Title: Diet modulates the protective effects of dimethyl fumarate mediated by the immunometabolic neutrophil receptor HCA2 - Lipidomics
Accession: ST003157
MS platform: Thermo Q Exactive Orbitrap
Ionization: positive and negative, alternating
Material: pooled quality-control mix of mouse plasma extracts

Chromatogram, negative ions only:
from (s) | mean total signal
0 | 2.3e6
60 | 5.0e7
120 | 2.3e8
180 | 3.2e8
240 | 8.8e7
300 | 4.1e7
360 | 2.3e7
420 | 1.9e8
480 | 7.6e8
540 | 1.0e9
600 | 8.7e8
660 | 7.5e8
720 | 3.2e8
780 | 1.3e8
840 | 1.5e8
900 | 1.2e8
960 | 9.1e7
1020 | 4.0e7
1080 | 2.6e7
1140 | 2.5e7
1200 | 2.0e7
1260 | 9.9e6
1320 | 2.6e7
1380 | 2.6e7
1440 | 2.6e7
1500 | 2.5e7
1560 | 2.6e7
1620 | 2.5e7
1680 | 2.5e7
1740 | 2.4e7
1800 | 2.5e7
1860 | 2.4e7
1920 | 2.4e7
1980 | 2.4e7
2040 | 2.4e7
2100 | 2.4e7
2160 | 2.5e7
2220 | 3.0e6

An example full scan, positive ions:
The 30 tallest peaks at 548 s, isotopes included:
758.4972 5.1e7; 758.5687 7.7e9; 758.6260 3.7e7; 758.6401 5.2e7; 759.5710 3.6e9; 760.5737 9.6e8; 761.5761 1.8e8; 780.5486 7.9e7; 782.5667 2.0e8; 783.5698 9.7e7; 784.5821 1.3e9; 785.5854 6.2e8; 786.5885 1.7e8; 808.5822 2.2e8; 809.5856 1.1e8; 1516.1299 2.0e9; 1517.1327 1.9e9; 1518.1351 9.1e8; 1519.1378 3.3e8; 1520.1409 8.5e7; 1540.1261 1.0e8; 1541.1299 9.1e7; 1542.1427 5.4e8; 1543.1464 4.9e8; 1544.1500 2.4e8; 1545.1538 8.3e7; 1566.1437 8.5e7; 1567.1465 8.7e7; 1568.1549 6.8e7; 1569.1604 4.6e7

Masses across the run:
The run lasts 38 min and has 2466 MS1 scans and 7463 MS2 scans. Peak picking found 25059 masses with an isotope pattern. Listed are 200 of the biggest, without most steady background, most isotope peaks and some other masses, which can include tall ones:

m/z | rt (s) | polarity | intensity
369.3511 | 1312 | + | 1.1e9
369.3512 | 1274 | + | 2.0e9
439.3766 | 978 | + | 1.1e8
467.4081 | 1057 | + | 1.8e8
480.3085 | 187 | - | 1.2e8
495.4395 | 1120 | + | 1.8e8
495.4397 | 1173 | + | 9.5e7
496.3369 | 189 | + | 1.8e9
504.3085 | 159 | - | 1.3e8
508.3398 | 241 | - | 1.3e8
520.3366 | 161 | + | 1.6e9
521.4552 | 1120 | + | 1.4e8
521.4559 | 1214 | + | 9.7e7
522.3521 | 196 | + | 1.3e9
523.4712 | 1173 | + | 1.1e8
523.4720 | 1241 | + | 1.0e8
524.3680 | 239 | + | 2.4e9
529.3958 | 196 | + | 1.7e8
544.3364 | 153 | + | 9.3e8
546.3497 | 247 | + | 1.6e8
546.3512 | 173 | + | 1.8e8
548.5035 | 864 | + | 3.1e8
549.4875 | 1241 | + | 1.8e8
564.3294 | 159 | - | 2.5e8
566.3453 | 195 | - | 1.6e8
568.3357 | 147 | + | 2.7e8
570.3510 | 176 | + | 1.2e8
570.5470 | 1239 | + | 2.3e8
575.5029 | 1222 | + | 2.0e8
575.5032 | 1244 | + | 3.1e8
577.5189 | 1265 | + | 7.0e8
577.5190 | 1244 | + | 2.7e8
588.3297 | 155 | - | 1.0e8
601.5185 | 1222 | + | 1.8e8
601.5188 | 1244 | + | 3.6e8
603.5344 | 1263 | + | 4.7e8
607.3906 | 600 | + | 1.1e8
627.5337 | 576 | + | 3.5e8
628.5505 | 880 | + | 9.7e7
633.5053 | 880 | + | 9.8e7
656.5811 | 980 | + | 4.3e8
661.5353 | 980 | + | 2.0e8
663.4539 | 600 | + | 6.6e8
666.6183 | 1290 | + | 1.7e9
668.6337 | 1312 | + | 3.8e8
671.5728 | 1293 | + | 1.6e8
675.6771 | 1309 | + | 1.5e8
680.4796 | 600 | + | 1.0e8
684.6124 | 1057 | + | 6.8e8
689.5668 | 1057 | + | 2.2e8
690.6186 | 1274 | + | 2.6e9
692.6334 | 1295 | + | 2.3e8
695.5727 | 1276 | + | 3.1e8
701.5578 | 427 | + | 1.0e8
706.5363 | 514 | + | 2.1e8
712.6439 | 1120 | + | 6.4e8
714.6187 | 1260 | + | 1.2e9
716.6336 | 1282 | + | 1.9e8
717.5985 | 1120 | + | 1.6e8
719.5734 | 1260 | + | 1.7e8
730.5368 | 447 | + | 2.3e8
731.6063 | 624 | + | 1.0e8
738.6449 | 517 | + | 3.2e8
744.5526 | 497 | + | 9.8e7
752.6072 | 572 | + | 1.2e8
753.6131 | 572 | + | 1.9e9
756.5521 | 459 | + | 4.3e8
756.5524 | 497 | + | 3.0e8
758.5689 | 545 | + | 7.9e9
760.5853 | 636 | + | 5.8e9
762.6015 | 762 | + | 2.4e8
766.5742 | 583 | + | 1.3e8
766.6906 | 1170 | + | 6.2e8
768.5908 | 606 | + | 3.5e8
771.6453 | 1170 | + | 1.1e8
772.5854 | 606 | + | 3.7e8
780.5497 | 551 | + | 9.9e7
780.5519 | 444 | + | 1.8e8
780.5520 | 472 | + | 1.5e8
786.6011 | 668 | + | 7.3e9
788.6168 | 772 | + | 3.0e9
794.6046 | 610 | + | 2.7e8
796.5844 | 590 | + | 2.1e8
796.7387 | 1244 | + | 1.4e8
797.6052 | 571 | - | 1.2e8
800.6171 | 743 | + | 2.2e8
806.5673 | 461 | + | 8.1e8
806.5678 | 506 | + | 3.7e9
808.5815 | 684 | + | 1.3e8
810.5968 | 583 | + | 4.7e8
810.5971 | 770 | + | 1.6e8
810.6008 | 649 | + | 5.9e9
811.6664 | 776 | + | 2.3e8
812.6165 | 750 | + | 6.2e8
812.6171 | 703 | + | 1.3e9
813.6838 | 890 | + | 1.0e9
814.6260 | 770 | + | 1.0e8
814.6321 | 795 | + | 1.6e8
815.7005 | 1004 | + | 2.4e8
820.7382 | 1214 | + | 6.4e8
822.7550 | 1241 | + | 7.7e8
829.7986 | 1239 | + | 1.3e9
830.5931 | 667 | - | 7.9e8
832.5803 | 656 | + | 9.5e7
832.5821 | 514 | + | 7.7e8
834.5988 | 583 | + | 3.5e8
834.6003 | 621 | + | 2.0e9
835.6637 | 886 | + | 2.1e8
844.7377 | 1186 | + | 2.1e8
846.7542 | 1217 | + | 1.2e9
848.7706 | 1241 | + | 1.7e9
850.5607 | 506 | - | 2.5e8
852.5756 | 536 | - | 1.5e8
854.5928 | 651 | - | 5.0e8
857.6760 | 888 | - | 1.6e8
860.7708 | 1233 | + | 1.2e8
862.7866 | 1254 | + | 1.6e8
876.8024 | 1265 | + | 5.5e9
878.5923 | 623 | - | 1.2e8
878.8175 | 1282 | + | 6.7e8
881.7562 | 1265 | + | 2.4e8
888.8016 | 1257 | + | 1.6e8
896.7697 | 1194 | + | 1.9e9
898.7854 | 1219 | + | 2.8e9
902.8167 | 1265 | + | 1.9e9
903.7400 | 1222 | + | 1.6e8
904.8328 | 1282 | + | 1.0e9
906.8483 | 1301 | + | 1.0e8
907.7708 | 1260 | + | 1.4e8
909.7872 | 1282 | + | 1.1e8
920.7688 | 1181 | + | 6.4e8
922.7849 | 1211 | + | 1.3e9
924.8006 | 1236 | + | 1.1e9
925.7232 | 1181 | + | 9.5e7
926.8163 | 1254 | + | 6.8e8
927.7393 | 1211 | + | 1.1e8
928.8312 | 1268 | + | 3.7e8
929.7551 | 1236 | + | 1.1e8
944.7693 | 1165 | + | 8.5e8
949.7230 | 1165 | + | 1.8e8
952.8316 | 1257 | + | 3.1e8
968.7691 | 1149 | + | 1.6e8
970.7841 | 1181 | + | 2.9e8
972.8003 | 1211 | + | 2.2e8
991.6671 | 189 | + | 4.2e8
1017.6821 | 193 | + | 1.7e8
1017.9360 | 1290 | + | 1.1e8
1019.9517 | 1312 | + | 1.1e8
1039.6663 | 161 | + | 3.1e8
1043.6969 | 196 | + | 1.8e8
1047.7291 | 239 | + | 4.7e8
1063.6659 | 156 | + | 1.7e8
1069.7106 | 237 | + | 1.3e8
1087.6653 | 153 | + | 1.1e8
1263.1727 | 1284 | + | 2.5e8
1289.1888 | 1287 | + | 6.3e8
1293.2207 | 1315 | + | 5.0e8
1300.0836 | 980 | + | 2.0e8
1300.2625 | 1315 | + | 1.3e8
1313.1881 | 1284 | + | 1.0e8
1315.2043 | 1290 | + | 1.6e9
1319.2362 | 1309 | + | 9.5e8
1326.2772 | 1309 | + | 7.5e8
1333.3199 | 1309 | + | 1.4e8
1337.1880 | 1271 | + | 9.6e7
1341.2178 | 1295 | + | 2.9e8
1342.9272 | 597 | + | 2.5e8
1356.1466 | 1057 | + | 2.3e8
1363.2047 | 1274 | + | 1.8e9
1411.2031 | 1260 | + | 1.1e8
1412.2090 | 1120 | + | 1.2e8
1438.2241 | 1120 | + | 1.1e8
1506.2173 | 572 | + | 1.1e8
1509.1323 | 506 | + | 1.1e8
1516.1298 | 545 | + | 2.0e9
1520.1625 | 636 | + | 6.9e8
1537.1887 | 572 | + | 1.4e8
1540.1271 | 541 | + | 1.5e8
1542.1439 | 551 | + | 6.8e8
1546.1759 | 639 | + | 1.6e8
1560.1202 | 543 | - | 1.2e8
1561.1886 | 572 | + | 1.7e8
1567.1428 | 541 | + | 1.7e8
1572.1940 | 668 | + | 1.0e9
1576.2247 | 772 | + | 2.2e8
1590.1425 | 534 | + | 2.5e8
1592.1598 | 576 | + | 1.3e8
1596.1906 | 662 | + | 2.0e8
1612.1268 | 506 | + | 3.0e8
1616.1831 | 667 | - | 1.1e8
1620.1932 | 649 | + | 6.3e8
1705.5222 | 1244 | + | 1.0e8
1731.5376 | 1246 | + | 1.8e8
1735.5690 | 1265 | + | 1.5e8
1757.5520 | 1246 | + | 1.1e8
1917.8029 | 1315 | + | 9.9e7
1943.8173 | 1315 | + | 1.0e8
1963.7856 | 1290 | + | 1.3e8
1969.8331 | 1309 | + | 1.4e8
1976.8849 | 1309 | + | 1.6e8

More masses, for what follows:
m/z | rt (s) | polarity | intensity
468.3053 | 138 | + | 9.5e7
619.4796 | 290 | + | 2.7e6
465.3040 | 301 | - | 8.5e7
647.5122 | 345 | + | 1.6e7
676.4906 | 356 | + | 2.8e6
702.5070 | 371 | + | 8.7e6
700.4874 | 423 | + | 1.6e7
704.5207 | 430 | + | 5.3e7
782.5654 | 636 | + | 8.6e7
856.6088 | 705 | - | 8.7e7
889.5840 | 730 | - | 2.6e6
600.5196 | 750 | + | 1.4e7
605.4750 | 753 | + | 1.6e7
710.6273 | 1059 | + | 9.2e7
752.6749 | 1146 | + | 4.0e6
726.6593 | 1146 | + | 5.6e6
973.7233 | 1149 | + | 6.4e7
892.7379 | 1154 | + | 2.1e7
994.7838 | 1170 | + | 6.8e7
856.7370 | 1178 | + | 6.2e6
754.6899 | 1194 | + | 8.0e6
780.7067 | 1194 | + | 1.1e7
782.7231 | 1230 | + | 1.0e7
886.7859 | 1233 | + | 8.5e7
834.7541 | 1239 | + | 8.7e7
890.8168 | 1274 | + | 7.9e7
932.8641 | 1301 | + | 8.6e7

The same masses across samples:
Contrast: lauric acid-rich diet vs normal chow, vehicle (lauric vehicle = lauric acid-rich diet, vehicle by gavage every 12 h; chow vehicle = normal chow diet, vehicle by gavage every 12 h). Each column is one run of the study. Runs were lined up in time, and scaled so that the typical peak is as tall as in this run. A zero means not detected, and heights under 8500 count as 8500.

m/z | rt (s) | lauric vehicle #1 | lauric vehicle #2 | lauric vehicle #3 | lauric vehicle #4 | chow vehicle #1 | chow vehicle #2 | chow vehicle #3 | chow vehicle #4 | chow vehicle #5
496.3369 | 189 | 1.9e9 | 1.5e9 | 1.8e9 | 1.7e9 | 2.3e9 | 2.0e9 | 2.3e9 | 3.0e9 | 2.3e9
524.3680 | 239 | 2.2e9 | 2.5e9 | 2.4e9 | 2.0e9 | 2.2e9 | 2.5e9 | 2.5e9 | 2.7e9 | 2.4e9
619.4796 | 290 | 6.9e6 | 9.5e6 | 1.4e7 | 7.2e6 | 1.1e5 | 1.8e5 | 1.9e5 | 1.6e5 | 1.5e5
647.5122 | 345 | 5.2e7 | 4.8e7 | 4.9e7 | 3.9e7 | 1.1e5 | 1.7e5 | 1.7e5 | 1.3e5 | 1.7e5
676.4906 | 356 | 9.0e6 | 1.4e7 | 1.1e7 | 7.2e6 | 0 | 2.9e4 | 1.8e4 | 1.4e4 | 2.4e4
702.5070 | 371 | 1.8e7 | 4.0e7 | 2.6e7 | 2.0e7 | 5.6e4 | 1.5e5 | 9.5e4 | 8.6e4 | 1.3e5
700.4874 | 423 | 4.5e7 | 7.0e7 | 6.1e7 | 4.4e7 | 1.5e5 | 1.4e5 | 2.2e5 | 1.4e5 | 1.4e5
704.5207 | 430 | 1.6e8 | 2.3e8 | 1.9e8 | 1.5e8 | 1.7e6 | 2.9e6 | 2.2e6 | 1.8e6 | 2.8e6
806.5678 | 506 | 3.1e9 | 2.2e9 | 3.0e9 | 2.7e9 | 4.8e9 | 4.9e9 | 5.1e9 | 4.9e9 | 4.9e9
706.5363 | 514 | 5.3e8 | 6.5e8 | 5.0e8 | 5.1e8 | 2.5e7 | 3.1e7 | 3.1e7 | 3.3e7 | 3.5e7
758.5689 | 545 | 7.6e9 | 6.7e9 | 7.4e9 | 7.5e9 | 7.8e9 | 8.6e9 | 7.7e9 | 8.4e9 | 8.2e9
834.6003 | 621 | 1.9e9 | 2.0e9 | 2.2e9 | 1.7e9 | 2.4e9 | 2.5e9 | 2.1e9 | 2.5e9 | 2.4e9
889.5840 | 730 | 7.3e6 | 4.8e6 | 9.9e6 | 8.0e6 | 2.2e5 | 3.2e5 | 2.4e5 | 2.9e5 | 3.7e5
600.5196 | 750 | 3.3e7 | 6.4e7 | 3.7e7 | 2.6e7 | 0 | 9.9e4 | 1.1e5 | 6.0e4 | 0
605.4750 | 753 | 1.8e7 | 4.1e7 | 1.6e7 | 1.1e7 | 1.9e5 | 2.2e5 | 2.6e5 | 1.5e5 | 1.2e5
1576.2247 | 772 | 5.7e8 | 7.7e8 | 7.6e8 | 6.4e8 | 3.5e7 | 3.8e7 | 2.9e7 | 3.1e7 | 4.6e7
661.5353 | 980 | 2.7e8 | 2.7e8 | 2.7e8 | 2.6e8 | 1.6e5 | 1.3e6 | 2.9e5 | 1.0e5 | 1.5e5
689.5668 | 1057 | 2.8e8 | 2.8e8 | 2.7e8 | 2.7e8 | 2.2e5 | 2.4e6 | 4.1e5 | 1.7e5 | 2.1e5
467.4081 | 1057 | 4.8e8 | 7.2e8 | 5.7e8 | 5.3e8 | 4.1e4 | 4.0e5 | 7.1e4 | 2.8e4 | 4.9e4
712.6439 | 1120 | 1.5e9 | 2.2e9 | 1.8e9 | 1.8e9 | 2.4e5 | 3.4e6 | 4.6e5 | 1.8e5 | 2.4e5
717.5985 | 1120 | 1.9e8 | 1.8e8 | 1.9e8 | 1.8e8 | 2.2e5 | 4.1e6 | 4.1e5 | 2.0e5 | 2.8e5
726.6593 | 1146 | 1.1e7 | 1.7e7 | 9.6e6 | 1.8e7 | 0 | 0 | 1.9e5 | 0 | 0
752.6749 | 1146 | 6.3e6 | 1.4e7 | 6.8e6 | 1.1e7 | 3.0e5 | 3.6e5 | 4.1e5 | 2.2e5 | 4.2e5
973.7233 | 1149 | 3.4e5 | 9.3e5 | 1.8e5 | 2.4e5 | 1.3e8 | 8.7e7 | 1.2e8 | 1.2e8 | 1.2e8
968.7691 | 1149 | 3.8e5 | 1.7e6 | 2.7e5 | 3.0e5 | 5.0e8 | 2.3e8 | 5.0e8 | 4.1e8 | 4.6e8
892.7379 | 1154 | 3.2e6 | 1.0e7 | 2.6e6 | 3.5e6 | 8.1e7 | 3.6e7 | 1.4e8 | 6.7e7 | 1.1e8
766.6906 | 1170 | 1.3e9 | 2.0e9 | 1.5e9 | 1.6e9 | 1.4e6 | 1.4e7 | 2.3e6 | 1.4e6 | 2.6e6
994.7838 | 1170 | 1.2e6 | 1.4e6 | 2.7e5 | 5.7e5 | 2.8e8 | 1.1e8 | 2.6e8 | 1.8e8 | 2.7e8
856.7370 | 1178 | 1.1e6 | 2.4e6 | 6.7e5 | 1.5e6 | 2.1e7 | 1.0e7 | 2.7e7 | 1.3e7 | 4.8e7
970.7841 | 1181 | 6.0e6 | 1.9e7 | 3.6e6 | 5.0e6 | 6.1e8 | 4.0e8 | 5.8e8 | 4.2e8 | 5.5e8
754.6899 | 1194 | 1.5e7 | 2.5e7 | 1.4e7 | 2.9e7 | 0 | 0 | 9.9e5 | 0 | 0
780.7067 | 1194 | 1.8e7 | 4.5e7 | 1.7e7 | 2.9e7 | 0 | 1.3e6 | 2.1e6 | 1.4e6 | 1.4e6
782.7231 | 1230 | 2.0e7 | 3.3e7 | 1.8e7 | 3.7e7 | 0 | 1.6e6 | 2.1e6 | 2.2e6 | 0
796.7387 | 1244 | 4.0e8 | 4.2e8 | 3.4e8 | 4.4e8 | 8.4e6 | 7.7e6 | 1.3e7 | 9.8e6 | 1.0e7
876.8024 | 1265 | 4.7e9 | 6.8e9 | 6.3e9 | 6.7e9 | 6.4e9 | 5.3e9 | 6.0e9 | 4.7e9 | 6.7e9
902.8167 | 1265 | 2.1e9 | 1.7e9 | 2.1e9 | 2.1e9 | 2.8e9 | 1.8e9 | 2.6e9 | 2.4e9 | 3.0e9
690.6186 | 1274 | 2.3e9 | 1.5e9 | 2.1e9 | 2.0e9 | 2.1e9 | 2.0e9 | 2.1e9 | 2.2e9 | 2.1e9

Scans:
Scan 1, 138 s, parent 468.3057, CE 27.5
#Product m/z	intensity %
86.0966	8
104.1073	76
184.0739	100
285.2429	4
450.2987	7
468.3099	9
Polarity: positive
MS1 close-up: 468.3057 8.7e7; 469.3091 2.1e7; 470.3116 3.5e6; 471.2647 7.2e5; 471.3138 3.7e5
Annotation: Level 3: LPC 14:0 | C22H46NO7P | [M+H]+.
Peaks:
  468.3099 = precursor
  450.2987 = C22H45NO6P+ (loss of H2O)
  184.0739 = C5H15NO4P+
  104.1073 = C5H14NO+
  86.0966 = C5H12N+

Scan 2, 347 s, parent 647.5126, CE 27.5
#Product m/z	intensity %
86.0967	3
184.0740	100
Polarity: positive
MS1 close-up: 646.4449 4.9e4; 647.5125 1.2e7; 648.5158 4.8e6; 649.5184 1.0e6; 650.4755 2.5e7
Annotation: [M+H]+ of SM 30:1;O2, C35H71N2O6P (rule-based lipid annotation).
Peaks:
  184.0740 = C5H15NO4P+

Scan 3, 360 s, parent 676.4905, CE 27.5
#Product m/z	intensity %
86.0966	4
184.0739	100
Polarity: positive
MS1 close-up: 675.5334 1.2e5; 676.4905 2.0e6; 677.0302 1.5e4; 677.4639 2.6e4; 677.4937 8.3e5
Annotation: Lipid PC 28:1 (C36H70NO8P, [M+H]+); chains and positions are not fixed. Estimated probability 1.00.
Peaks:
  184.0739 = C5H15NO4P+

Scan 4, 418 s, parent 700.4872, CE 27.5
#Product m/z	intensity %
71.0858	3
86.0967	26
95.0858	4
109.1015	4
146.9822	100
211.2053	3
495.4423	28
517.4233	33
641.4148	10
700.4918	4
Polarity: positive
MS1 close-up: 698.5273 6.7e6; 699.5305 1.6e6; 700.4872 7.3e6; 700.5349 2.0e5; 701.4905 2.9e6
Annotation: [M+Na]+ of PC 28:0, C36H72NO8P; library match, given at the level the spectrum supports. Belongs to phosphatidylcholine.
Peaks:
  700.4918 = precursor
  211.2053 = C14H27O+
  146.9822 = C2H5NaO4P+
  109.1015 = C8H13+
  95.0858 = C7H11+
  86.0967 = C5H12N+
  71.0858 = C5H11+

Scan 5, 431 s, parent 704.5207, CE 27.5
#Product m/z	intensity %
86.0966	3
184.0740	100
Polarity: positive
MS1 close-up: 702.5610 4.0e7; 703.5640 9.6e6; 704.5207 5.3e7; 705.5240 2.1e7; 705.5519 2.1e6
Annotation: Lipid PC 30:1 (C38H74NO8P, [M+H]+); chains and positions are not fixed. Estimated probability 0.99.
Peaks:
  184.0740 = C5H15NO4P+

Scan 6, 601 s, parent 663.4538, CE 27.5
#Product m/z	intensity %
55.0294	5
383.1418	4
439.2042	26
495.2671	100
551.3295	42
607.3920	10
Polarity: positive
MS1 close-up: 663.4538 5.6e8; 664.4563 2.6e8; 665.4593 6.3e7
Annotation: Tris(2,4-di-tert-butylphenyl)phosphate, C42H63O4P, [M+H]+, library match (level 2). SMILES CC(C)(C)c1ccc(OP(=O)(Oc2ccc(C(C)(C)C)cc2C(C)(C)C)Oc2ccc(C(C)(C)C)cc2C(C)(C)C)c(C(C)(C)C)c1.
Peaks:
  607.3920 = C38H56O4P+ (loss of C4H8)
  551.3295 = C34H48O4P+ (loss of C8H16)
  495.2671 = C30H40O4P+ (loss of C12H24)
  439.2042 = C26H32O4P+
  383.1418 = C22H24O4P+

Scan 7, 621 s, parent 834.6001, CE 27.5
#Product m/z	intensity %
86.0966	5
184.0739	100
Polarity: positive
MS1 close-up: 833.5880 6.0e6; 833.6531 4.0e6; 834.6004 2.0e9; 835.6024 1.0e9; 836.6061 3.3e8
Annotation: Lipid PC 40:6 (C48H84NO8P, [M+H]+); chains and positions are not fixed. Estimated probability 0.98.
Peaks:
  184.0739 = C5H15NO4P+
  86.0966 = C5H12N+

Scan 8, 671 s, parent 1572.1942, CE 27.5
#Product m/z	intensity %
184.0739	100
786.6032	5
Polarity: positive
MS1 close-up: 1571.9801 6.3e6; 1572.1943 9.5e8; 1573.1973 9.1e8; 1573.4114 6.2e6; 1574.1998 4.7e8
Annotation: Lipid PC 36:2 (C44H84NO8P, [2M+H]+); chains and positions are not fixed. This ion alone may not settle the call. Estimated probability 0.90.
Peaks:
  184.0739 = C5H15NO4P+

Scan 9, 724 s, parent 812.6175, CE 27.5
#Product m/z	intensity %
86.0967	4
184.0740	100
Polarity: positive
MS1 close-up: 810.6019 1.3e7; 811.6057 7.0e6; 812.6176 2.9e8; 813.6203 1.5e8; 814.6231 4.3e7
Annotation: Lipid PC 38:3 (C46H86NO8P, [M+H]+); chains and positions are not fixed. Estimated probability 0.96.
Peaks:
  184.0740 = C5H15NO4P+

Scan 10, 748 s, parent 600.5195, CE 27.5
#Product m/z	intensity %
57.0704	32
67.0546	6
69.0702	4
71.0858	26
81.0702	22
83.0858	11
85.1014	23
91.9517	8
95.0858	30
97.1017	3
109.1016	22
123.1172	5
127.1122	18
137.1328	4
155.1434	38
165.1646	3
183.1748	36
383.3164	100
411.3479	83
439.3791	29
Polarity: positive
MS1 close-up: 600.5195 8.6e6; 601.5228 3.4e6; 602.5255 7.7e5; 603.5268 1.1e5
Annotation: [M+NH4]+ of TG 32:0, C35H66O6 (rule-based lipid annotation).
Peaks:
  439.3791 = C27H51O4+ (loss of C8H19NO2)
  411.3479 = C25H47O4+ (loss of C10H23NO2)
  383.3164 = C23H43O4+
  183.1748 = C12H23O+
  155.1434 = C10H19O+
  137.1328 = C10H17+
  127.1122 = C8H15O+
  123.1172 = C9H15+
  109.1016 = C8H13+
  95.0858 = C7H11+
  85.1014 = C6H13+
  83.0858 = C6H11+
  81.0702 = C6H9+
  71.0858 = C5H11+
  67.0546 = C5H7+
  57.0704 = C4H9+

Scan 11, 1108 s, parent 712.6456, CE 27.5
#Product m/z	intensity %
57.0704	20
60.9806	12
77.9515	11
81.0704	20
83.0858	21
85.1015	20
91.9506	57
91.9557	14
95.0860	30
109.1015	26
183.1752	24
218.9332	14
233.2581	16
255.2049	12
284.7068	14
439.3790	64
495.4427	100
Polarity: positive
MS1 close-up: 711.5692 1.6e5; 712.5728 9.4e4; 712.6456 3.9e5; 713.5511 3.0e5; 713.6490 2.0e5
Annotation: Level 3: TG 40:0 | C43H82O6 | [M+NH4]+. Only the total of carbons and double bonds is known.
Peaks:
  495.4427 = C31H59O4+
  439.3790 = C27H51O4+
  183.1752 = C12H23O+
  109.1015 = C8H13+
  95.0860 = C7H11+
  85.1015 = C6H13+
  83.0858 = C6H11+
  81.0704 = C6H9+
  57.0704 = C4H9+

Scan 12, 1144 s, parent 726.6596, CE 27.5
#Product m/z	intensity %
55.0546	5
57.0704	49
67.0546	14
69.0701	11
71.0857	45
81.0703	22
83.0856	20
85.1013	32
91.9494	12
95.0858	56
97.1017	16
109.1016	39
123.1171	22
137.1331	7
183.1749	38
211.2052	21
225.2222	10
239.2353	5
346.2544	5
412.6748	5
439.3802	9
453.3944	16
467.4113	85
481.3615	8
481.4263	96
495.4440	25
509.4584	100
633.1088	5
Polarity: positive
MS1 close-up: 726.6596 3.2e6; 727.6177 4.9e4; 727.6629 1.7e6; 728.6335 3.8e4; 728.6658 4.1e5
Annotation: Lipid: TG 41:0 (C44H84O6, [M+NH4]+). Only the total of carbons and double bonds is known.
Peaks:
  509.4584 = C32H61O4+
  495.4440 = C31H59O4+
  481.4263 = C30H57O4+
  467.4113 = C29H55O4+
  453.3944 = C28H53O4+
  439.3802 = C27H51O4+
  225.2222 = C15H29O+
  211.2052 = C14H27O+
  183.1749 = C12H23O+
  137.1331 = C10H17+
  123.1171 = C9H15+
  109.1016 = C8H13+
  97.1017 = C7H13+
  95.0858 = C7H11+
  85.1013 = C6H13+
  83.0856 = C6H11+
  81.0703 = C6H9+
  71.0857 = C5H11+
  69.0701 = C5H9+
  67.0546 = C5H7+
  57.0704 = C4H9+
  55.0546 = C4H7+

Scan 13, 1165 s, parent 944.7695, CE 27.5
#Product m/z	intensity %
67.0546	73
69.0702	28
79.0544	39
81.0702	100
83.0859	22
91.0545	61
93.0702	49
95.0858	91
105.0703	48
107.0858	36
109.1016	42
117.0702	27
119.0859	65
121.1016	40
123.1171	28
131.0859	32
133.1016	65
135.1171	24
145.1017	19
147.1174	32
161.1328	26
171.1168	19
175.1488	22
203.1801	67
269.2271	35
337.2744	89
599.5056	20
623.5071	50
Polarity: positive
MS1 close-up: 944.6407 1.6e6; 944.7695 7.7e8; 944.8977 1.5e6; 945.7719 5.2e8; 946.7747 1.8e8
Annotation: [M+NH4]+ of TG 58:10, C61H98O6 (rule-based lipid annotation).
Peaks:
  623.5071 = C41H67O4+
  599.5056 = C39H67O4+
  337.2744 = C21H37O3+
  269.2271 = C20H29+
  203.1801 = C15H23+
  175.1488 = C13H19+
  171.1168 = C13H15+
  161.1328 = C12H17+
  147.1174 = C11H15+
  145.1017 = C11H13+
  135.1171 = C10H15+
  133.1016 = C10H13+
  131.0859 = C10H11+
  123.1171 = C9H15+
  121.1016 = C9H13+
  119.0859 = C9H11+
  117.0702 = C9H9+
  109.1016 = C8H13+
  107.0858 = C8H11+
  105.0703 = C8H9+
  95.0858 = C7H11+
  93.0702 = C7H9+
  91.0545 = C7H7+
  83.0859 = C6H11+
  81.0702 = C6H9+
  79.0544 = C6H7+
  69.0702 = C5H9+
  67.0546 = C5H7+

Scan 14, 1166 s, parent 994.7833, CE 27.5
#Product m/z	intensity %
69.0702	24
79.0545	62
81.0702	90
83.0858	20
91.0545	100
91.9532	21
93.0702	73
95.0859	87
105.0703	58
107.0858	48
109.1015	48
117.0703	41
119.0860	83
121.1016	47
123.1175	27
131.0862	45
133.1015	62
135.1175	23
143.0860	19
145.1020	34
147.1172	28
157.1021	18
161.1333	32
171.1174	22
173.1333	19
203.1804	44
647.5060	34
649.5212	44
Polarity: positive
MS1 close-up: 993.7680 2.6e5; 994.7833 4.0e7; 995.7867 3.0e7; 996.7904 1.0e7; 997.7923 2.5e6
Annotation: triacylglycerol; TG 62:13; C65H100O6; [M+NH4]+.
Peaks:
  649.5212 = C43H69O4+
  647.5060 = C43H67O4+
  203.1804 = C15H23+
  173.1333 = C13H17+
  171.1174 = C13H15+
  161.1333 = C12H17+
  157.1021 = C12H13+
  147.1172 = C11H15+
  145.1020 = C11H13+
  143.0860 = C11H11+
  135.1175 = C10H15+
  133.1015 = C10H13+
  131.0862 = C10H11+
  123.1175 = C9H15+
  121.1016 = C9H13+
  119.0860 = C9H11+
  117.0703 = C9H9+
  109.1015 = C8H13+
  107.0858 = C8H11+
  105.0703 = C8H9+
  95.0859 = C7H11+
  93.0702 = C7H9+
  91.0545 = C7H7+
  83.0858 = C6H11+
  81.0702 = C6H9+
  79.0545 = C6H7+
  69.0702 = C5H9+

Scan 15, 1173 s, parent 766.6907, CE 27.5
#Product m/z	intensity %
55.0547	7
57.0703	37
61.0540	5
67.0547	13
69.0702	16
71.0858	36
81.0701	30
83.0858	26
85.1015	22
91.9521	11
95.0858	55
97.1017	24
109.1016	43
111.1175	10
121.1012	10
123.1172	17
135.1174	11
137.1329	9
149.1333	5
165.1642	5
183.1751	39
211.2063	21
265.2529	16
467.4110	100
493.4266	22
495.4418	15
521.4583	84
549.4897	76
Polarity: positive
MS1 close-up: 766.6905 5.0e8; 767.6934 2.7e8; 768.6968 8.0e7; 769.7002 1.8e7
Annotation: [M+NH4]+ of TG 44:1, C47H88O6 (rule-based lipid annotation).
Peaks:
  549.4897 = C35H65O4+
  521.4583 = C33H61O4+
  495.4418 = C31H59O4+
  493.4266 = C31H57O4+
  467.4110 = C29H55O4+
  265.2529 = C18H33O+
  211.2063 = C14H27O+
  183.1751 = C12H23O+
  165.1642 = C12H21+
  149.1333 = C11H17+
  137.1329 = C10H17+
  135.1174 = C10H15+
  123.1172 = C9H15+
  121.1012 = C9H13+
  111.1175 = C8H15+
  109.1016 = C8H13+
  97.1017 = C7H13+
  95.0858 = C7H11+
  85.1015 = C6H13+
  83.0858 = C6H11+
  81.0701 = C6H9+
  71.0858 = C5H11+
  69.0702 = C5H9+
  67.0547 = C5H7+
  57.0703 = C4H9+
  55.0547 = C4H7+

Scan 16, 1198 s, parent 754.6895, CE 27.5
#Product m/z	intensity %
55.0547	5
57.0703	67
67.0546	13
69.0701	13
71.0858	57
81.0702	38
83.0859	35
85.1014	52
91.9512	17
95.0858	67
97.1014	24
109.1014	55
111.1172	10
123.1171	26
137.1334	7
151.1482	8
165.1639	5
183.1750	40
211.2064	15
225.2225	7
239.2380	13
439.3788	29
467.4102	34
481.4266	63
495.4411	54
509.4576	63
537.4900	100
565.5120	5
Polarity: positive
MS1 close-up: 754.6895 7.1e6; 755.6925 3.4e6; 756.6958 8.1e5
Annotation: [M+NH4]+ of TG 43:0, C46H88O6 (rule-based lipid annotation).
Peaks:
  537.4900 = C34H65O4+
  509.4576 = C32H61O4+
  495.4411 = C31H59O4+
  481.4266 = C30H57O4+
  467.4102 = C29H55O4+
  439.3788 = C27H51O4+
  239.2380 = C16H31O+
  225.2225 = C15H29O+
  211.2064 = C14H27O+
  183.1750 = C12H23O+
  165.1639 = C12H21+
  151.1482 = C11H19+
  137.1334 = C10H17+
  123.1171 = C9H15+
  111.1172 = C8H15+
  109.1014 = C8H13+
  97.1014 = C7H13+
  95.0858 = C7H11+
  85.1014 = C6H13+
  83.0859 = C6H11+
  81.0702 = C6H9+
  71.0858 = C5H11+
  69.0701 = C5H9+
  67.0546 = C5H7+
  57.0703 = C4H9+
  55.0547 = C4H7+

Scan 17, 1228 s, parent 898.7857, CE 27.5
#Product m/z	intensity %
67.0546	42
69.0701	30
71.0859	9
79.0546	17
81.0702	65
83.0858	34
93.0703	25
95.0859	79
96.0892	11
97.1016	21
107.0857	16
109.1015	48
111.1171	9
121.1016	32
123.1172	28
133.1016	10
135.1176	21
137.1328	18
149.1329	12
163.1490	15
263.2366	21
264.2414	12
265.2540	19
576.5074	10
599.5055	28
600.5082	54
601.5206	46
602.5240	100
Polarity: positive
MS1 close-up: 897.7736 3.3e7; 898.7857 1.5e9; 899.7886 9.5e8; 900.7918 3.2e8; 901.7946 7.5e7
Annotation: [M+NH4]+ of TG 54:5, C57H100O6 (rule-based lipid annotation).
Peaks:
  602.5240 = C39H70O4+•
  601.5206 = C39H69O4+
  599.5055 = C39H67O4+
  265.2540 = C18H33O+
  263.2366 = C18H31O+
  163.1490 = C12H19+
  149.1329 = C11H17+
  137.1328 = C10H17+
  135.1176 = C10H15+
  133.1016 = C10H13+
  123.1172 = C9H15+
  121.1016 = C9H13+
  111.1171 = C8H15+
  109.1015 = C8H13+
  107.0857 = C8H11+
  97.1016 = C7H13+
  95.0859 = C7H11+
  93.0703 = C7H9+
  83.0858 = C6H11+
  81.0702 = C6H9+
  79.0546 = C6H7+
  71.0859 = C5H11+
  69.0701 = C5H9+
  67.0546 = C5H7+

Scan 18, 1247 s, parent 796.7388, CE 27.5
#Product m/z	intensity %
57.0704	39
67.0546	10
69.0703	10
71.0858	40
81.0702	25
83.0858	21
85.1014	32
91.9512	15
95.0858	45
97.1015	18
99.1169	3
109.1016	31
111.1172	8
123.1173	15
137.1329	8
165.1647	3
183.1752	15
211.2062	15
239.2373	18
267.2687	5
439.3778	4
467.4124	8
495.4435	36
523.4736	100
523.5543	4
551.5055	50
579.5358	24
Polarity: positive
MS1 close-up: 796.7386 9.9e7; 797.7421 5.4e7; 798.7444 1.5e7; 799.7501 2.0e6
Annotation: Lipid: TG 46:0 (C49H94O6, [M+NH4]+). Sum composition; the individual chains are not resolved.
Peaks:
  579.5358 = C37H71O4+
  551.5055 = C35H67O4+
  523.4736 = C33H63O4+
  495.4435 = C31H59O4+
  467.4124 = C29H55O4+
  439.3778 = C27H51O4+
  267.2687 = C18H35O+
  239.2373 = C16H31O+
  211.2062 = C14H27O+
  183.1752 = C12H23O+
  137.1329 = C10H17+
  123.1173 = C9H15+
  111.1172 = C8H15+
  109.1016 = C8H13+
  97.1015 = C7H13+
  95.0858 = C7H11+
  85.1014 = C6H13+
  83.0858 = C6H11+
  81.0702 = C6H9+
  71.0858 = C5H11+
  69.0703 = C5H9+
  67.0546 = C5H7+
  57.0704 = C4H9+

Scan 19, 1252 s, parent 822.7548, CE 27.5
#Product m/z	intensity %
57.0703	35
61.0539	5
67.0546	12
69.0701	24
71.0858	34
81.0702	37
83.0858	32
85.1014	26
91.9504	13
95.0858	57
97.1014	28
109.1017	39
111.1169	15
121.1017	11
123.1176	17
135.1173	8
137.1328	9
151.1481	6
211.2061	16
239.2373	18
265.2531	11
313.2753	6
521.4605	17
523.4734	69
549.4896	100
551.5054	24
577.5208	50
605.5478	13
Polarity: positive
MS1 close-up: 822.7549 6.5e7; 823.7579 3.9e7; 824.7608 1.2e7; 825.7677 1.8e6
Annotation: triacylglycerol; TG 48:1; C51H96O6; [M+NH4]+. Only the total of carbons and double bonds is known.
Peaks:
  605.5478 = C39H73O4+
  577.5208 = C37H69O4+
  551.5054 = C35H67O4+
  549.4896 = C35H65O4+
  523.4734 = C33H63O4+
  521.4605 = C33H61O4+
  313.2753 = C19H37O3+
  265.2531 = C18H33O+
  239.2373 = C16H31O+
  211.2061 = C14H27O+
  151.1481 = C11H19+
  137.1328 = C10H17+
  135.1173 = C10H15+
  123.1176 = C9H15+
  121.1017 = C9H13+
  111.1169 = C8H15+
  109.1017 = C8H13+
  97.1014 = C7H13+
  95.0858 = C7H11+
  85.1014 = C6H13+
  83.0858 = C6H11+
  81.0702 = C6H9+
  71.0858 = C5H11+
  69.0701 = C5H9+
  67.0546 = C5H7+
  57.0703 = C4H9+

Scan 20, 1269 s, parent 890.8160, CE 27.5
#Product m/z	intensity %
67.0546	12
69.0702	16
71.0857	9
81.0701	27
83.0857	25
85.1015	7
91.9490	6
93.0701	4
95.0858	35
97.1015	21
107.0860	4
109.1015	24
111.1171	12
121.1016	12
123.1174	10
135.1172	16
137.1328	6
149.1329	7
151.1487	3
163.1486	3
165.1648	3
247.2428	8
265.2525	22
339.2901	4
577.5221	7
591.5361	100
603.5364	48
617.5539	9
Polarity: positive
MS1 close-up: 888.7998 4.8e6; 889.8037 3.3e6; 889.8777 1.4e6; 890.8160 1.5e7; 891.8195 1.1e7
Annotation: Lipid: TG 53:2 (C56H104O6, [M+NH4]+).
Peaks:
  617.5539 = C40H73O4+
  603.5364 = C39H71O4+
  591.5361 = C38H71O4+
  577.5221 = C37H69O4+
  339.2901 = C21H39O3+
  265.2525 = C18H33O+
  247.2428 = C18H31+
  149.1329 = C11H17+
  137.1328 = C10H17+
  135.1172 = C10H15+
  123.1174 = C9H15+
  121.1016 = C9H13+
  111.1171 = C8H15+
  109.1015 = C8H13+
  107.0860 = C8H11+
  97.1015 = C7H13+
  95.0858 = C7H11+
  93.0701 = C7H9+
  85.1015 = C6H13+
  83.0857 = C6H11+
  81.0701 = C6H9+
  71.0857 = C5H11+
  69.0702 = C5H9+
  67.0546 = C5H7+

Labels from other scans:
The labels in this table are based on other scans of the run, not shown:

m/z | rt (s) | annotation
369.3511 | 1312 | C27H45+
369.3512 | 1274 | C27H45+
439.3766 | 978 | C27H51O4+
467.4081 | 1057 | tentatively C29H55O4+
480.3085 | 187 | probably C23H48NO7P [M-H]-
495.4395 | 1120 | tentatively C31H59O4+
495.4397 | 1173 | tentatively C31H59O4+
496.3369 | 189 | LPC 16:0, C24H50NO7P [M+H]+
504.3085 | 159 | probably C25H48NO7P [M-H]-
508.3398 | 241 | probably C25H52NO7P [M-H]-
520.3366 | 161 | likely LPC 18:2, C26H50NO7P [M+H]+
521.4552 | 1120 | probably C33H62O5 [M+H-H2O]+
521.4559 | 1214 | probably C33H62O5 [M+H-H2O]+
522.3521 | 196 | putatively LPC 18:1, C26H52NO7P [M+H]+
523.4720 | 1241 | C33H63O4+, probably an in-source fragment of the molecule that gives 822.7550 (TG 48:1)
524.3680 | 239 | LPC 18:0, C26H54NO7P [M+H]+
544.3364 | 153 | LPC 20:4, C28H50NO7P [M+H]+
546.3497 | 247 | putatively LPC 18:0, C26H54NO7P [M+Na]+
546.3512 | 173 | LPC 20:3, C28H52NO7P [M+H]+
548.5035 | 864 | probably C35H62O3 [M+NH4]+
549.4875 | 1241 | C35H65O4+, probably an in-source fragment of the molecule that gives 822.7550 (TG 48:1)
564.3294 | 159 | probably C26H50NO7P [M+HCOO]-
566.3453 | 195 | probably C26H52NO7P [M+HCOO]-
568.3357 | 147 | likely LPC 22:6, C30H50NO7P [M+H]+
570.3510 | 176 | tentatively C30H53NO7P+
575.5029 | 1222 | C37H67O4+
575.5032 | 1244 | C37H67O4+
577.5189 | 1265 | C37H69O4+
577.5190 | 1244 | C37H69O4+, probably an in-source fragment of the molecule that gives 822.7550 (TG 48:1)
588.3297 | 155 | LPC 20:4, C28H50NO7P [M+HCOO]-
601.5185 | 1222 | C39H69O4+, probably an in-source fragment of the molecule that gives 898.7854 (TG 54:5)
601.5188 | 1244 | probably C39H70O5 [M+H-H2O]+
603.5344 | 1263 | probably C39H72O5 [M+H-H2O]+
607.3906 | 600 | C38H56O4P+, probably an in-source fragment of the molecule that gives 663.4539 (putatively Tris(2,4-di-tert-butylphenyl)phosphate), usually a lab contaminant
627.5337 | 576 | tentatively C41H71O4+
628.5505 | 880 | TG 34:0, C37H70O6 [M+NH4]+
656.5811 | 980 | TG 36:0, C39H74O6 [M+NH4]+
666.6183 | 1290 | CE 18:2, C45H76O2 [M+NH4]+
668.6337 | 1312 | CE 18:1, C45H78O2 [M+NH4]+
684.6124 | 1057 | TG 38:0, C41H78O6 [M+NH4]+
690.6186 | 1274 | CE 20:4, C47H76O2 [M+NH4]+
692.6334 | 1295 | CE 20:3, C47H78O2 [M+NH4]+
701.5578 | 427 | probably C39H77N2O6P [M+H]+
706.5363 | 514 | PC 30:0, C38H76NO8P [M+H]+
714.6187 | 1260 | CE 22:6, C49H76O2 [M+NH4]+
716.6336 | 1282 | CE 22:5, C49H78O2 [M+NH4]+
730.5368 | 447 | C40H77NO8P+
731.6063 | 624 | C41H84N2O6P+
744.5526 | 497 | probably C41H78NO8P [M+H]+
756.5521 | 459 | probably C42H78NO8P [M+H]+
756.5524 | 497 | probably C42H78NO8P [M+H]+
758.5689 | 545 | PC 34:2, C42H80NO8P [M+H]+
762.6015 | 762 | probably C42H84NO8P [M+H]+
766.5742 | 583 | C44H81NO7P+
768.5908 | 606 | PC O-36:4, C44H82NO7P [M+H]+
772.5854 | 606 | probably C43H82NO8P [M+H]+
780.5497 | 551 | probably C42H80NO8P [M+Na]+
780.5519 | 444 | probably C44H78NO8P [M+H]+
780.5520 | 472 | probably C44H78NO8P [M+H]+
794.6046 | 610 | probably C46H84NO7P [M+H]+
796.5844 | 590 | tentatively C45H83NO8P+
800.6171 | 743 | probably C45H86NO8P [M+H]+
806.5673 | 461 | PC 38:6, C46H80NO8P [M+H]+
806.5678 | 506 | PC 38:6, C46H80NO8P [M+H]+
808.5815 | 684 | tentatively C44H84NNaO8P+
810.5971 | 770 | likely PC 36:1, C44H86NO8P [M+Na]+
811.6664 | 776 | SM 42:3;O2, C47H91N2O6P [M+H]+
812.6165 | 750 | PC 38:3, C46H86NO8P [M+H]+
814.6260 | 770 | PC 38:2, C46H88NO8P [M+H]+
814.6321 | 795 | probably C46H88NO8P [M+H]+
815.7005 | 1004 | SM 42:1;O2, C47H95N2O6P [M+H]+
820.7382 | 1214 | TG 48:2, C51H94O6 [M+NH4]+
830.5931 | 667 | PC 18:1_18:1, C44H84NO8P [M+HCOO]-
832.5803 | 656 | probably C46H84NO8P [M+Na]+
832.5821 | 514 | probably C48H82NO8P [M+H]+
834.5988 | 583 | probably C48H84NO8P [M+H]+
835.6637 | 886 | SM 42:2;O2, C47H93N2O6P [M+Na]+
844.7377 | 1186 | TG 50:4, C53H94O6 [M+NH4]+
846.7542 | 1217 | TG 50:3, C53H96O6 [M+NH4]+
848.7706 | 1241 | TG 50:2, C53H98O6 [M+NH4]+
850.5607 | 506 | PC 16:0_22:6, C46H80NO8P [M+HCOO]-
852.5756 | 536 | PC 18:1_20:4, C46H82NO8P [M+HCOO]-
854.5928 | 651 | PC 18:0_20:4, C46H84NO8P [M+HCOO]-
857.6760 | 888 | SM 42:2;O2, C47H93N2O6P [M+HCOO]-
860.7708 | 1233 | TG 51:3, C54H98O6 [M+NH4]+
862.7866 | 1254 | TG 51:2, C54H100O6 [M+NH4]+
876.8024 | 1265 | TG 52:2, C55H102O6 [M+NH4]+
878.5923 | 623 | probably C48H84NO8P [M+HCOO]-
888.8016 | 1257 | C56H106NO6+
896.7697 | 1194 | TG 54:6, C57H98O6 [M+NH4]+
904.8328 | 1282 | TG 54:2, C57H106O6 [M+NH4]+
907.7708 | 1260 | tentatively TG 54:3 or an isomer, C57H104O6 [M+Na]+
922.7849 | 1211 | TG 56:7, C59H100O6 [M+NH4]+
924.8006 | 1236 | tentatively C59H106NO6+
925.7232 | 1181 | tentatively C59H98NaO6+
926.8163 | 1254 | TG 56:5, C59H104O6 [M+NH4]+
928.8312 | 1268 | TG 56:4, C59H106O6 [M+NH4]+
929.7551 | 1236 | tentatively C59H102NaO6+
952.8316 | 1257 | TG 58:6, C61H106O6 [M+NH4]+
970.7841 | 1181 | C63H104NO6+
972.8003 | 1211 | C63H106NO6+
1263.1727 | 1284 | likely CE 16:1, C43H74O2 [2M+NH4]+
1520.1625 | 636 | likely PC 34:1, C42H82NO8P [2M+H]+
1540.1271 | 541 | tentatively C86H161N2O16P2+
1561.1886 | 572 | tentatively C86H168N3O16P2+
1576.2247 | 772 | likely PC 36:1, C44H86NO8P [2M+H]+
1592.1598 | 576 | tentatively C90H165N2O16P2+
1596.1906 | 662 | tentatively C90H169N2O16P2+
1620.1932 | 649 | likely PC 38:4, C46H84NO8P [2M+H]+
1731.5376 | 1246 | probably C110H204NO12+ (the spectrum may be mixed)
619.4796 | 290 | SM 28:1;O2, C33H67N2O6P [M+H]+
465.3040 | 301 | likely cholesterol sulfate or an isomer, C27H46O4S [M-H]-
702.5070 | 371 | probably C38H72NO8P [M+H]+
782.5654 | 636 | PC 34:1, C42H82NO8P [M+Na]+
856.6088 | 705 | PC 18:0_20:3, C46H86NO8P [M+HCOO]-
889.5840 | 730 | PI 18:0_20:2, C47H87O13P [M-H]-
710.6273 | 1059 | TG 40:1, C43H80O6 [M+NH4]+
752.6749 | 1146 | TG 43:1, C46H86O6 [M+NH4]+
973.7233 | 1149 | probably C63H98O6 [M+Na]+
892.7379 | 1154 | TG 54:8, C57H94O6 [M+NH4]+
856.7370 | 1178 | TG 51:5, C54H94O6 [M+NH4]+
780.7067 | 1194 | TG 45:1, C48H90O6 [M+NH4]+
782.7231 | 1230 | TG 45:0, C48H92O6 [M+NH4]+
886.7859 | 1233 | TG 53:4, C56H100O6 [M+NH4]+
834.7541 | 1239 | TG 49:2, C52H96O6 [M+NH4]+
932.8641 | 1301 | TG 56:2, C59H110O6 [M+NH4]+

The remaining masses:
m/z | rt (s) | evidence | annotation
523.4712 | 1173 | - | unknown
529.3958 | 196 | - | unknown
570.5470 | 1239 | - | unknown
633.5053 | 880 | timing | probably [M+Na]+ of the molecule that gives 628.5505 (TG 34:0)
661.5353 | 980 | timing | probably [M+Na]+ of the molecule that gives 656.5811 (TG 36:0)
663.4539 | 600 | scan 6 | putatively Tris(2,4-di-tert-butylphenyl)phosphate, C42H63O4P [M+H]+, usually a lab contaminant
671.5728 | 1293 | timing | probably [M+Na]+ of the molecule that gives 666.6183 (CE 18:2)
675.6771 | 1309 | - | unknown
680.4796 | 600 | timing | probably [M+NH4]+ of the molecule that gives 663.4539 (putatively Tris(2,4-di-tert-butylphenyl)phosphate), usually a lab contaminant
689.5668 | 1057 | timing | probably [M+Na]+ of the molecule that gives 684.6124 (TG 38:0)
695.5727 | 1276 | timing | probably [M+Na]+ of the molecule that gives 690.6186 (CE 20:4)
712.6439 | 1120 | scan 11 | TG 40:0, C43H82O6 [M+NH4]+
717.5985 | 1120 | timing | probably [M+Na]+ of the molecule that gives 712.6439 (TG 40:0)
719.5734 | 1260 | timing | probably [M+Na]+ of the molecule that gives 714.6187 (CE 22:6)
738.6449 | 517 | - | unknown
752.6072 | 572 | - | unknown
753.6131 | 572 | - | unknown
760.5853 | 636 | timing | probably [M+H]+ of the molecule that gives 782.5654 (PC 34:1)
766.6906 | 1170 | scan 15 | TG 44:1, C47H88O6 [M+NH4]+
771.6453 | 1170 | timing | probably [M+Na]+ of the molecule that gives 766.6906 (TG 44:1)
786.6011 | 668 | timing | probably [M+H]+ of the molecule that gives 1572.1940 (likely PC 36:2)
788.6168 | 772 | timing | probably [M+H]+ of the molecule that gives 810.5971 (likely PC 36:1)
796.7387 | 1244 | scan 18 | TG 46:0, C49H94O6 [M+NH4]+
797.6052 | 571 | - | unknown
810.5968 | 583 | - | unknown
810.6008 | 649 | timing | probably [M+H]+ of the molecule that gives 1620.1932 (likely PC 38:4)
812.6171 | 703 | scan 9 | PC 38:3, C46H86NO8P [M+H]+
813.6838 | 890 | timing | probably [M+H]+ of the molecule that gives 835.6637 (SM 42:2;O2)
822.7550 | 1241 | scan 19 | TG 48:1, C51H96O6 [M+NH4]+
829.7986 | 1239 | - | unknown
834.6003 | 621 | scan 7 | PC 40:6, C48H84NO8P [M+H]+
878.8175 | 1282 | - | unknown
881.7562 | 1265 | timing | probably [M+Na]+ of the molecule that gives 876.8024 (TG 52:2)
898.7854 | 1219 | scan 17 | TG 54:5, C57H100O6 [M+NH4]+
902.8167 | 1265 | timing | probably [M+NH4]+ of the molecule that gives 907.7708 (tentatively TG 54:3 or an isomer)
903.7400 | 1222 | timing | probably [M+Na]+ of the molecule that gives 898.7854 (TG 54:5)
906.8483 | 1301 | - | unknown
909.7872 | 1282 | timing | probably [M+Na]+ of the molecule that gives 904.8328 (TG 54:2)
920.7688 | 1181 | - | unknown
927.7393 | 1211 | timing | probably [M+Na]+ of the molecule that gives 922.7849 (TG 56:7)
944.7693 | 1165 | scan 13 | TG 58:10, C61H98O6 [M+NH4]+
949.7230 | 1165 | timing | probably [M+Na]+ of the molecule that gives 944.7693 (TG 58:10)
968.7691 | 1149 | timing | probably [M+NH4]+ of the molecule that gives 973.7233 (C63H98O6)
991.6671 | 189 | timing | probably [2M+H]+ of the molecule that gives 496.3369 (LPC 16:0)
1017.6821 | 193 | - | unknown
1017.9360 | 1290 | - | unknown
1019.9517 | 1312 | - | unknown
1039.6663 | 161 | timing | probably [2M+H]+ of the molecule that gives 520.3366 (likely LPC 18:2)
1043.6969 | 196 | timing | probably [2M+H]+ of the molecule that gives 522.3521 (putatively LPC 18:1)
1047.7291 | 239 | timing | probably [2M+H]+ of the molecule that gives 524.3680 (LPC 18:0)
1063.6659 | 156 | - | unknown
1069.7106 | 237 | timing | probably [2M+Na]+ of the molecule that gives 524.3680 (LPC 18:0)
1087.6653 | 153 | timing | probably [2M+H]+ of the molecule that gives 544.3364 (LPC 20:4)
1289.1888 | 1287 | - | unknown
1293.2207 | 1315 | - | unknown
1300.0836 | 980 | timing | probably [2M+Na]+ of the molecule that gives 656.5811 (TG 36:0)
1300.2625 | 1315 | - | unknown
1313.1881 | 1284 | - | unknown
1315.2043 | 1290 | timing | probably [2M+NH4]+ of the molecule that gives 666.6183 (CE 18:2)
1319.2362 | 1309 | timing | probably [2M+NH4]+ of the molecule that gives 668.6337 (CE 18:1)
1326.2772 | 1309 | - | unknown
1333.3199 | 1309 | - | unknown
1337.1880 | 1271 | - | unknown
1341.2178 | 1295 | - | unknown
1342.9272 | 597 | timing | probably [2M+NH4]+ of the molecule that gives 663.4539 (putatively Tris(2,4-di-tert-butylphenyl)phosphate), usually a lab contaminant
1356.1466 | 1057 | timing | probably [2M+Na]+ of the molecule that gives 684.6124 (TG 38:0)
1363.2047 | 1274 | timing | probably [2M+NH4]+ of the molecule that gives 690.6186 (CE 20:4)
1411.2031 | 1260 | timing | probably [2M+NH4]+ of the molecule that gives 714.6187 (CE 22:6)
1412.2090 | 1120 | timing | probably [2M+Na]+ of the molecule that gives 712.6439 (TG 40:0)
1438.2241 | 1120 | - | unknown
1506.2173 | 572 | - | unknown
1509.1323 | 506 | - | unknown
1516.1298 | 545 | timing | probably [2M+H]+ of the molecule that gives 758.5689 (PC 34:2)
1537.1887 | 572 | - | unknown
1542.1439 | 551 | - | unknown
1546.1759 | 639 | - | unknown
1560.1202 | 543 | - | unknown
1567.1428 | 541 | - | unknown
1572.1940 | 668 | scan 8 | likely PC 36:2, C44H84NO8P [2M+H]+
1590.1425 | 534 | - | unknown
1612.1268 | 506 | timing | probably [2M+H]+ of the molecule that gives 806.5678 (PC 38:6)
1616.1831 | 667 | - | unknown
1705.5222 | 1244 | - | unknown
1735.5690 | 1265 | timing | probably [2M+NH4]+ of the molecule that gives 876.8024 (TG 52:2)
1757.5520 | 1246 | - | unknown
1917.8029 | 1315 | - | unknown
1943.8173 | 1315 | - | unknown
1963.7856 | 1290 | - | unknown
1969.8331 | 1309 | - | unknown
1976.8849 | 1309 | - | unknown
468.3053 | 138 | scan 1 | LPC 14:0, C22H46NO7P [M+H]+
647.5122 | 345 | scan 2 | SM 30:1;O2, C35H71N2O6P [M+H]+
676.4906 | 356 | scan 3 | PC 28:1, C36H70NO8P [M+H]+
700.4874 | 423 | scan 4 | putatively PC 28:0, C36H72NO8P [M+Na]+
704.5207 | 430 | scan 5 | PC 30:1, C38H74NO8P [M+H]+
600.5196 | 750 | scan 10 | TG 32:0, C35H66O6 [M+NH4]+
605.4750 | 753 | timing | probably [M+Na]+ of the molecule that gives 600.5196 (TG 32:0)
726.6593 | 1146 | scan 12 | TG 41:0, C44H84O6 [M+NH4]+
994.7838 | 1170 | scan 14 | TG 62:13, C65H100O6 [M+NH4]+
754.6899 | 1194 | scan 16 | TG 43:0, C46H88O6 [M+NH4]+
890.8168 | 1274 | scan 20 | TG 53:2, C56H104O6 [M+NH4]+

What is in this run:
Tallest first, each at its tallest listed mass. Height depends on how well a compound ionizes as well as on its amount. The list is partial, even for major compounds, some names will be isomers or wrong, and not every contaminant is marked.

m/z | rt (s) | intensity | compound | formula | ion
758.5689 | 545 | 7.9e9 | PC 34:2 | C42H80NO8P | [M+H]+
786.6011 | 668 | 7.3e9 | likely PC 36:2 | C44H84NO8P | probably [M+H]+
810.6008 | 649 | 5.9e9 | likely PC 38:4 | C46H84NO8P | probably [M+H]+
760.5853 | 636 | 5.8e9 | PC 34:1 | C42H82NO8P | probably [M+H]+
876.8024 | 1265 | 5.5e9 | TG 52:2 | C55H102O6 | [M+NH4]+
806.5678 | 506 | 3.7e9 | PC 38:6 | C46H80NO8P | [M+H]+
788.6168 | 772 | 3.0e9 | likely PC 36:1 | C44H86NO8P | probably [M+H]+
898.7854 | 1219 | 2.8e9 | TG 54:5 | C57H100O6 | [M+NH4]+
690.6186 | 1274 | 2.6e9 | CE 20:4 | C47H76O2 | [M+NH4]+
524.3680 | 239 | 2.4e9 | LPC 18:0 | C26H54NO7P | [M+H]+
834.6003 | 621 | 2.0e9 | PC 40:6 | C48H84NO8P | [M+H]+
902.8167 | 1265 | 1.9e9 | tentatively TG 54:3 or an isomer | C57H104O6 | probably [M+NH4]+
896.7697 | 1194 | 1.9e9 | TG 54:6 | C57H98O6 | [M+NH4]+
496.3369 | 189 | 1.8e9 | LPC 16:0 | C24H50NO7P | [M+H]+
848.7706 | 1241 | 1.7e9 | TG 50:2 | C53H98O6 | [M+NH4]+
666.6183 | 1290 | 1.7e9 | CE 18:2 | C45H76O2 | [M+NH4]+
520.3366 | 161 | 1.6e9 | likely LPC 18:2 | C26H50NO7P | [M+H]+
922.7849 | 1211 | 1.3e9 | TG 56:7 | C59H100O6 | [M+NH4]+
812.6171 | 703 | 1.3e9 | PC 38:3 | C46H86NO8P | [M+H]+
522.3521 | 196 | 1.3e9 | putatively LPC 18:1 | C26H52NO7P | [M+H]+
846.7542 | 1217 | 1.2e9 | TG 50:3 | C53H96O6 | [M+NH4]+
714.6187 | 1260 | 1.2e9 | CE 22:6 | C49H76O2 | [M+NH4]+
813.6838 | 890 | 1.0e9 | SM 42:2;O2 | C47H93N2O6P | probably [M+H]+
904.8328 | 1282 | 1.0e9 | TG 54:2 | C57H106O6 | [M+NH4]+
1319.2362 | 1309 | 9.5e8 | CE 18:1 | C45H78O2 | probably [2M+NH4]+
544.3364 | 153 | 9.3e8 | LPC 20:4 | C28H50NO7P | [M+H]+
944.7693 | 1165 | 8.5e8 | TG 58:10 | C61H98O6 | [M+NH4]+
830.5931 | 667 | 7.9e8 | PC 18:1_18:1 | C44H84NO8P | [M+HCOO]-
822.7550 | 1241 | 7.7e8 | TG 48:1 | C51H96O6 | [M+NH4]+
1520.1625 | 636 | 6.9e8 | likely PC 34:1 | C42H82NO8P | [2M+H]+
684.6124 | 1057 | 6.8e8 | TG 38:0 | C41H78O6 | [M+NH4]+
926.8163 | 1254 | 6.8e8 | TG 56:5 | C59H104O6 | [M+NH4]+
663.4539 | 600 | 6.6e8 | putatively Tris(2,4-di-tert-butylphenyl)phosphate, usually a lab contaminant | C42H63O4P | [M+H]+
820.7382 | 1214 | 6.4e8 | TG 48:2 | C51H94O6 | [M+NH4]+
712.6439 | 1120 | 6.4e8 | TG 40:0 | C43H82O6 | [M+NH4]+
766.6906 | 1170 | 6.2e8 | TG 44:1 | C47H88O6 | [M+NH4]+
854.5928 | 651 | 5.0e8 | PC 18:0_20:4 | C46H84NO8P | [M+HCOO]-
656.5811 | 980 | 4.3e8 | TG 36:0 | C39H74O6 | [M+NH4]+
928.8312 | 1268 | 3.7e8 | TG 56:4 | C59H106O6 | [M+NH4]+
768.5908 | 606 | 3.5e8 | PC O-36:4 | C44H82NO7P | [M+H]+
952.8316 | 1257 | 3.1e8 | TG 58:6 | C61H106O6 | [M+NH4]+
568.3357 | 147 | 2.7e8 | likely LPC 22:6 | C30H50NO7P | [M+H]+
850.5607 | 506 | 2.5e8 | PC 16:0_22:6 | C46H80NO8P | [M+HCOO]-
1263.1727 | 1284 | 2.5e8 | likely CE 16:1 | C43H74O2 | [2M+NH4]+
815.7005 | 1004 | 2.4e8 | SM 42:1;O2 | C47H95N2O6P | [M+H]+
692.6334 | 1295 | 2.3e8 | CE 20:3 | C47H78O2 | [M+NH4]+
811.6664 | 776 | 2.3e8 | SM 42:3;O2 | C47H91N2O6P | [M+H]+
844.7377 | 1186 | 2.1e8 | TG 50:4 | C53H94O6 | [M+NH4]+
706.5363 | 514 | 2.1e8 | PC 30:0 | C38H76NO8P | [M+H]+
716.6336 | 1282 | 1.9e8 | CE 22:5 | C49H78O2 | [M+NH4]+
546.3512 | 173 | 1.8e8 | LPC 20:3 | C28H52NO7P | [M+H]+
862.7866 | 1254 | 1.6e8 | TG 51:2 | C54H100O6 | [M+NH4]+
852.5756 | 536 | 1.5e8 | PC 18:1_20:4 | C46H82NO8P | [M+HCOO]-
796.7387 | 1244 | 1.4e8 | TG 46:0 | C49H94O6 | [M+NH4]+
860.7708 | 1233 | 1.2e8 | TG 51:3 | C54H98O6 | [M+NH4]+
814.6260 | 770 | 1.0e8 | PC 38:2 | C46H88NO8P | [M+H]+
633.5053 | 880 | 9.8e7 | TG 34:0 | C37H70O6 | probably [M+Na]+
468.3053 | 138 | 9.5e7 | LPC 14:0 | C22H46NO7P | [M+H]+
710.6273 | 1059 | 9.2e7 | TG 40:1 | C43H80O6 | [M+NH4]+
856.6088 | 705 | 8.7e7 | PC 18:0_20:3 | C46H86NO8P | [M+HCOO]-
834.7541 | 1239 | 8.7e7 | TG 49:2 | C52H96O6 | [M+NH4]+
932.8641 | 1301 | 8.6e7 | TG 56:2 | C59H110O6 | [M+NH4]+
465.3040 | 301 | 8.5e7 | likely cholesterol sulfate or an isomer | C27H46O4S | [M-H]-
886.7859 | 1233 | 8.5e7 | TG 53:4 | C56H100O6 | [M+NH4]+
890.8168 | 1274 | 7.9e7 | TG 53:2 | C56H104O6 | [M+NH4]+

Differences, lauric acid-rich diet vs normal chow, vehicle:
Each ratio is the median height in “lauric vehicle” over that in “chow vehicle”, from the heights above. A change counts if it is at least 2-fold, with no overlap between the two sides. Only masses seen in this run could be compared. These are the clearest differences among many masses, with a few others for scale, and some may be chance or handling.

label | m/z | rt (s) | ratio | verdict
tentatively C29H55O4+ | 467.4081 | 1057 | 11000 | up in lauric vehicle
TG 40:0, C43H82O6 [M+NH4]+ | 712.6439 | 1120 | 7500 | up in lauric vehicle
TG 43:0, C46H88O6 [M+NH4]+ | 754.6899 | 1194 | over 2400 | up in lauric vehicle
probably [M+Na]+ of the molecule that gives 656.5811 (TG 36:0) | 661.5353 | 980 | 1700 | up in lauric vehicle
TG 41:0, C44H84O6 [M+NH4]+ | 726.6593 | 1146 | over 1600 | up in lauric vehicle
probably [M+Na]+ of the molecule that gives 684.6124 (TG 38:0) | 689.5668 | 1057 | 1200 | up in lauric vehicle
TG 44:1, C47H88O6 [M+NH4]+ | 766.6906 | 1170 | 670 | up in lauric vehicle
probably [M+Na]+ of the molecule that gives 712.6439 (TG 40:0) | 717.5985 | 1120 | 660 | up in lauric vehicle
TG 32:0, C35H66O6 [M+NH4]+ | 600.5196 | 750 | 580 | up in lauric vehicle
PC 28:1, C36H70NO8P [M+H]+ | 676.4906 | 356 | 560 | up in lauric vehicle
putatively PC 28:0, C36H72NO8P [M+Na]+ | 700.4874 | 423 | 380 | up in lauric vehicle
SM 30:1;O2, C35H71N2O6P [M+H]+ | 647.5122 | 345 | 290 | up in lauric vehicle
probably C38H72NO8P [M+H]+ | 702.5070 | 371 | 240 | up in lauric vehicle
probably [M+Na]+ of the molecule that gives 600.5196 (TG 32:0) | 605.4750 | 753 | 89 | up in lauric vehicle
PC 30:1, C38H74NO8P [M+H]+ | 704.5207 | 430 | 80 | up in lauric vehicle
SM 28:1;O2, C33H67N2O6P [M+H]+ | 619.4796 | 290 | 52 | up in lauric vehicle
TG 46:0, C49H94O6 [M+NH4]+ | 796.7387 | 1244 | 42 | up in lauric vehicle
PI 18:0_20:2, C47H87O13P [M-H]- | 889.5840 | 730 | 26 | up in lauric vehicle
TG 43:1, C46H86O6 [M+NH4]+ | 752.6749 | 1146 | 25 | up in lauric vehicle
likely PC 36:1, C44H86NO8P [2M+H]+ | 1576.2247 | 772 | 20 | up in lauric vehicle
TG 45:1, C48H90O6 [M+NH4]+ | 780.7067 | 1194 | 17 | up in lauric vehicle
PC 30:0, C38H76NO8P [M+H]+ | 706.5363 | 514 | 17 | up in lauric vehicle
TG 45:0, C48H92O6 [M+NH4]+ | 782.7231 | 1230 | 17 | up in lauric vehicle
TG 52:2, C55H102O6 [M+NH4]+ | 876.8024 | 1265 | 1.1 | no clear difference
CE 20:4, C47H76O2 [M+NH4]+ | 690.6186 | 1274 | 0.98 | no clear difference
LPC 18:0, C26H54NO7P [M+H]+ | 524.3680 | 239 | 0.92 | no clear difference
PC 34:2, C42H80NO8P [M+H]+ | 758.5689 | 545 | 0.91 | no clear difference
PC 40:6, C48H84NO8P [M+H]+ | 834.6003 | 621 | 0.81 | no clear difference
probably [M+NH4]+ of the molecule that gives 907.7708 (tentatively TG 54:3 or an isomer) | 902.8167 | 1265 | 0.81 | no clear difference
LPC 16:0, C24H50NO7P [M+H]+ | 496.3369 | 189 | 0.76 | no clear difference
PC 38:6, C46H80NO8P [M+H]+ | 806.5678 | 506 | 0.58 | no clear difference
TG 51:5, C54H94O6 [M+NH4]+ | 856.7370 | 1178 | 0.062 | down in lauric vehicle
TG 54:8, C57H94O6 [M+NH4]+ | 892.7379 | 1154 | 0.041 | down in lauric vehicle
C63H104NO6+ | 970.7841 | 1181 | 0.01 | down in lauric vehicle
TG 62:13, C65H100O6 [M+NH4]+ | 994.7838 | 1170 | 0.0034 | down in lauric vehicle
probably C63H98O6 [M+Na]+ | 973.7233 | 1149 | 0.0024 | down in lauric vehicle
probably [M+NH4]+ of the molecule that gives 973.7233 (C63H98O6) | 968.7691 | 1149 | 0.00074 | down in lauric vehicle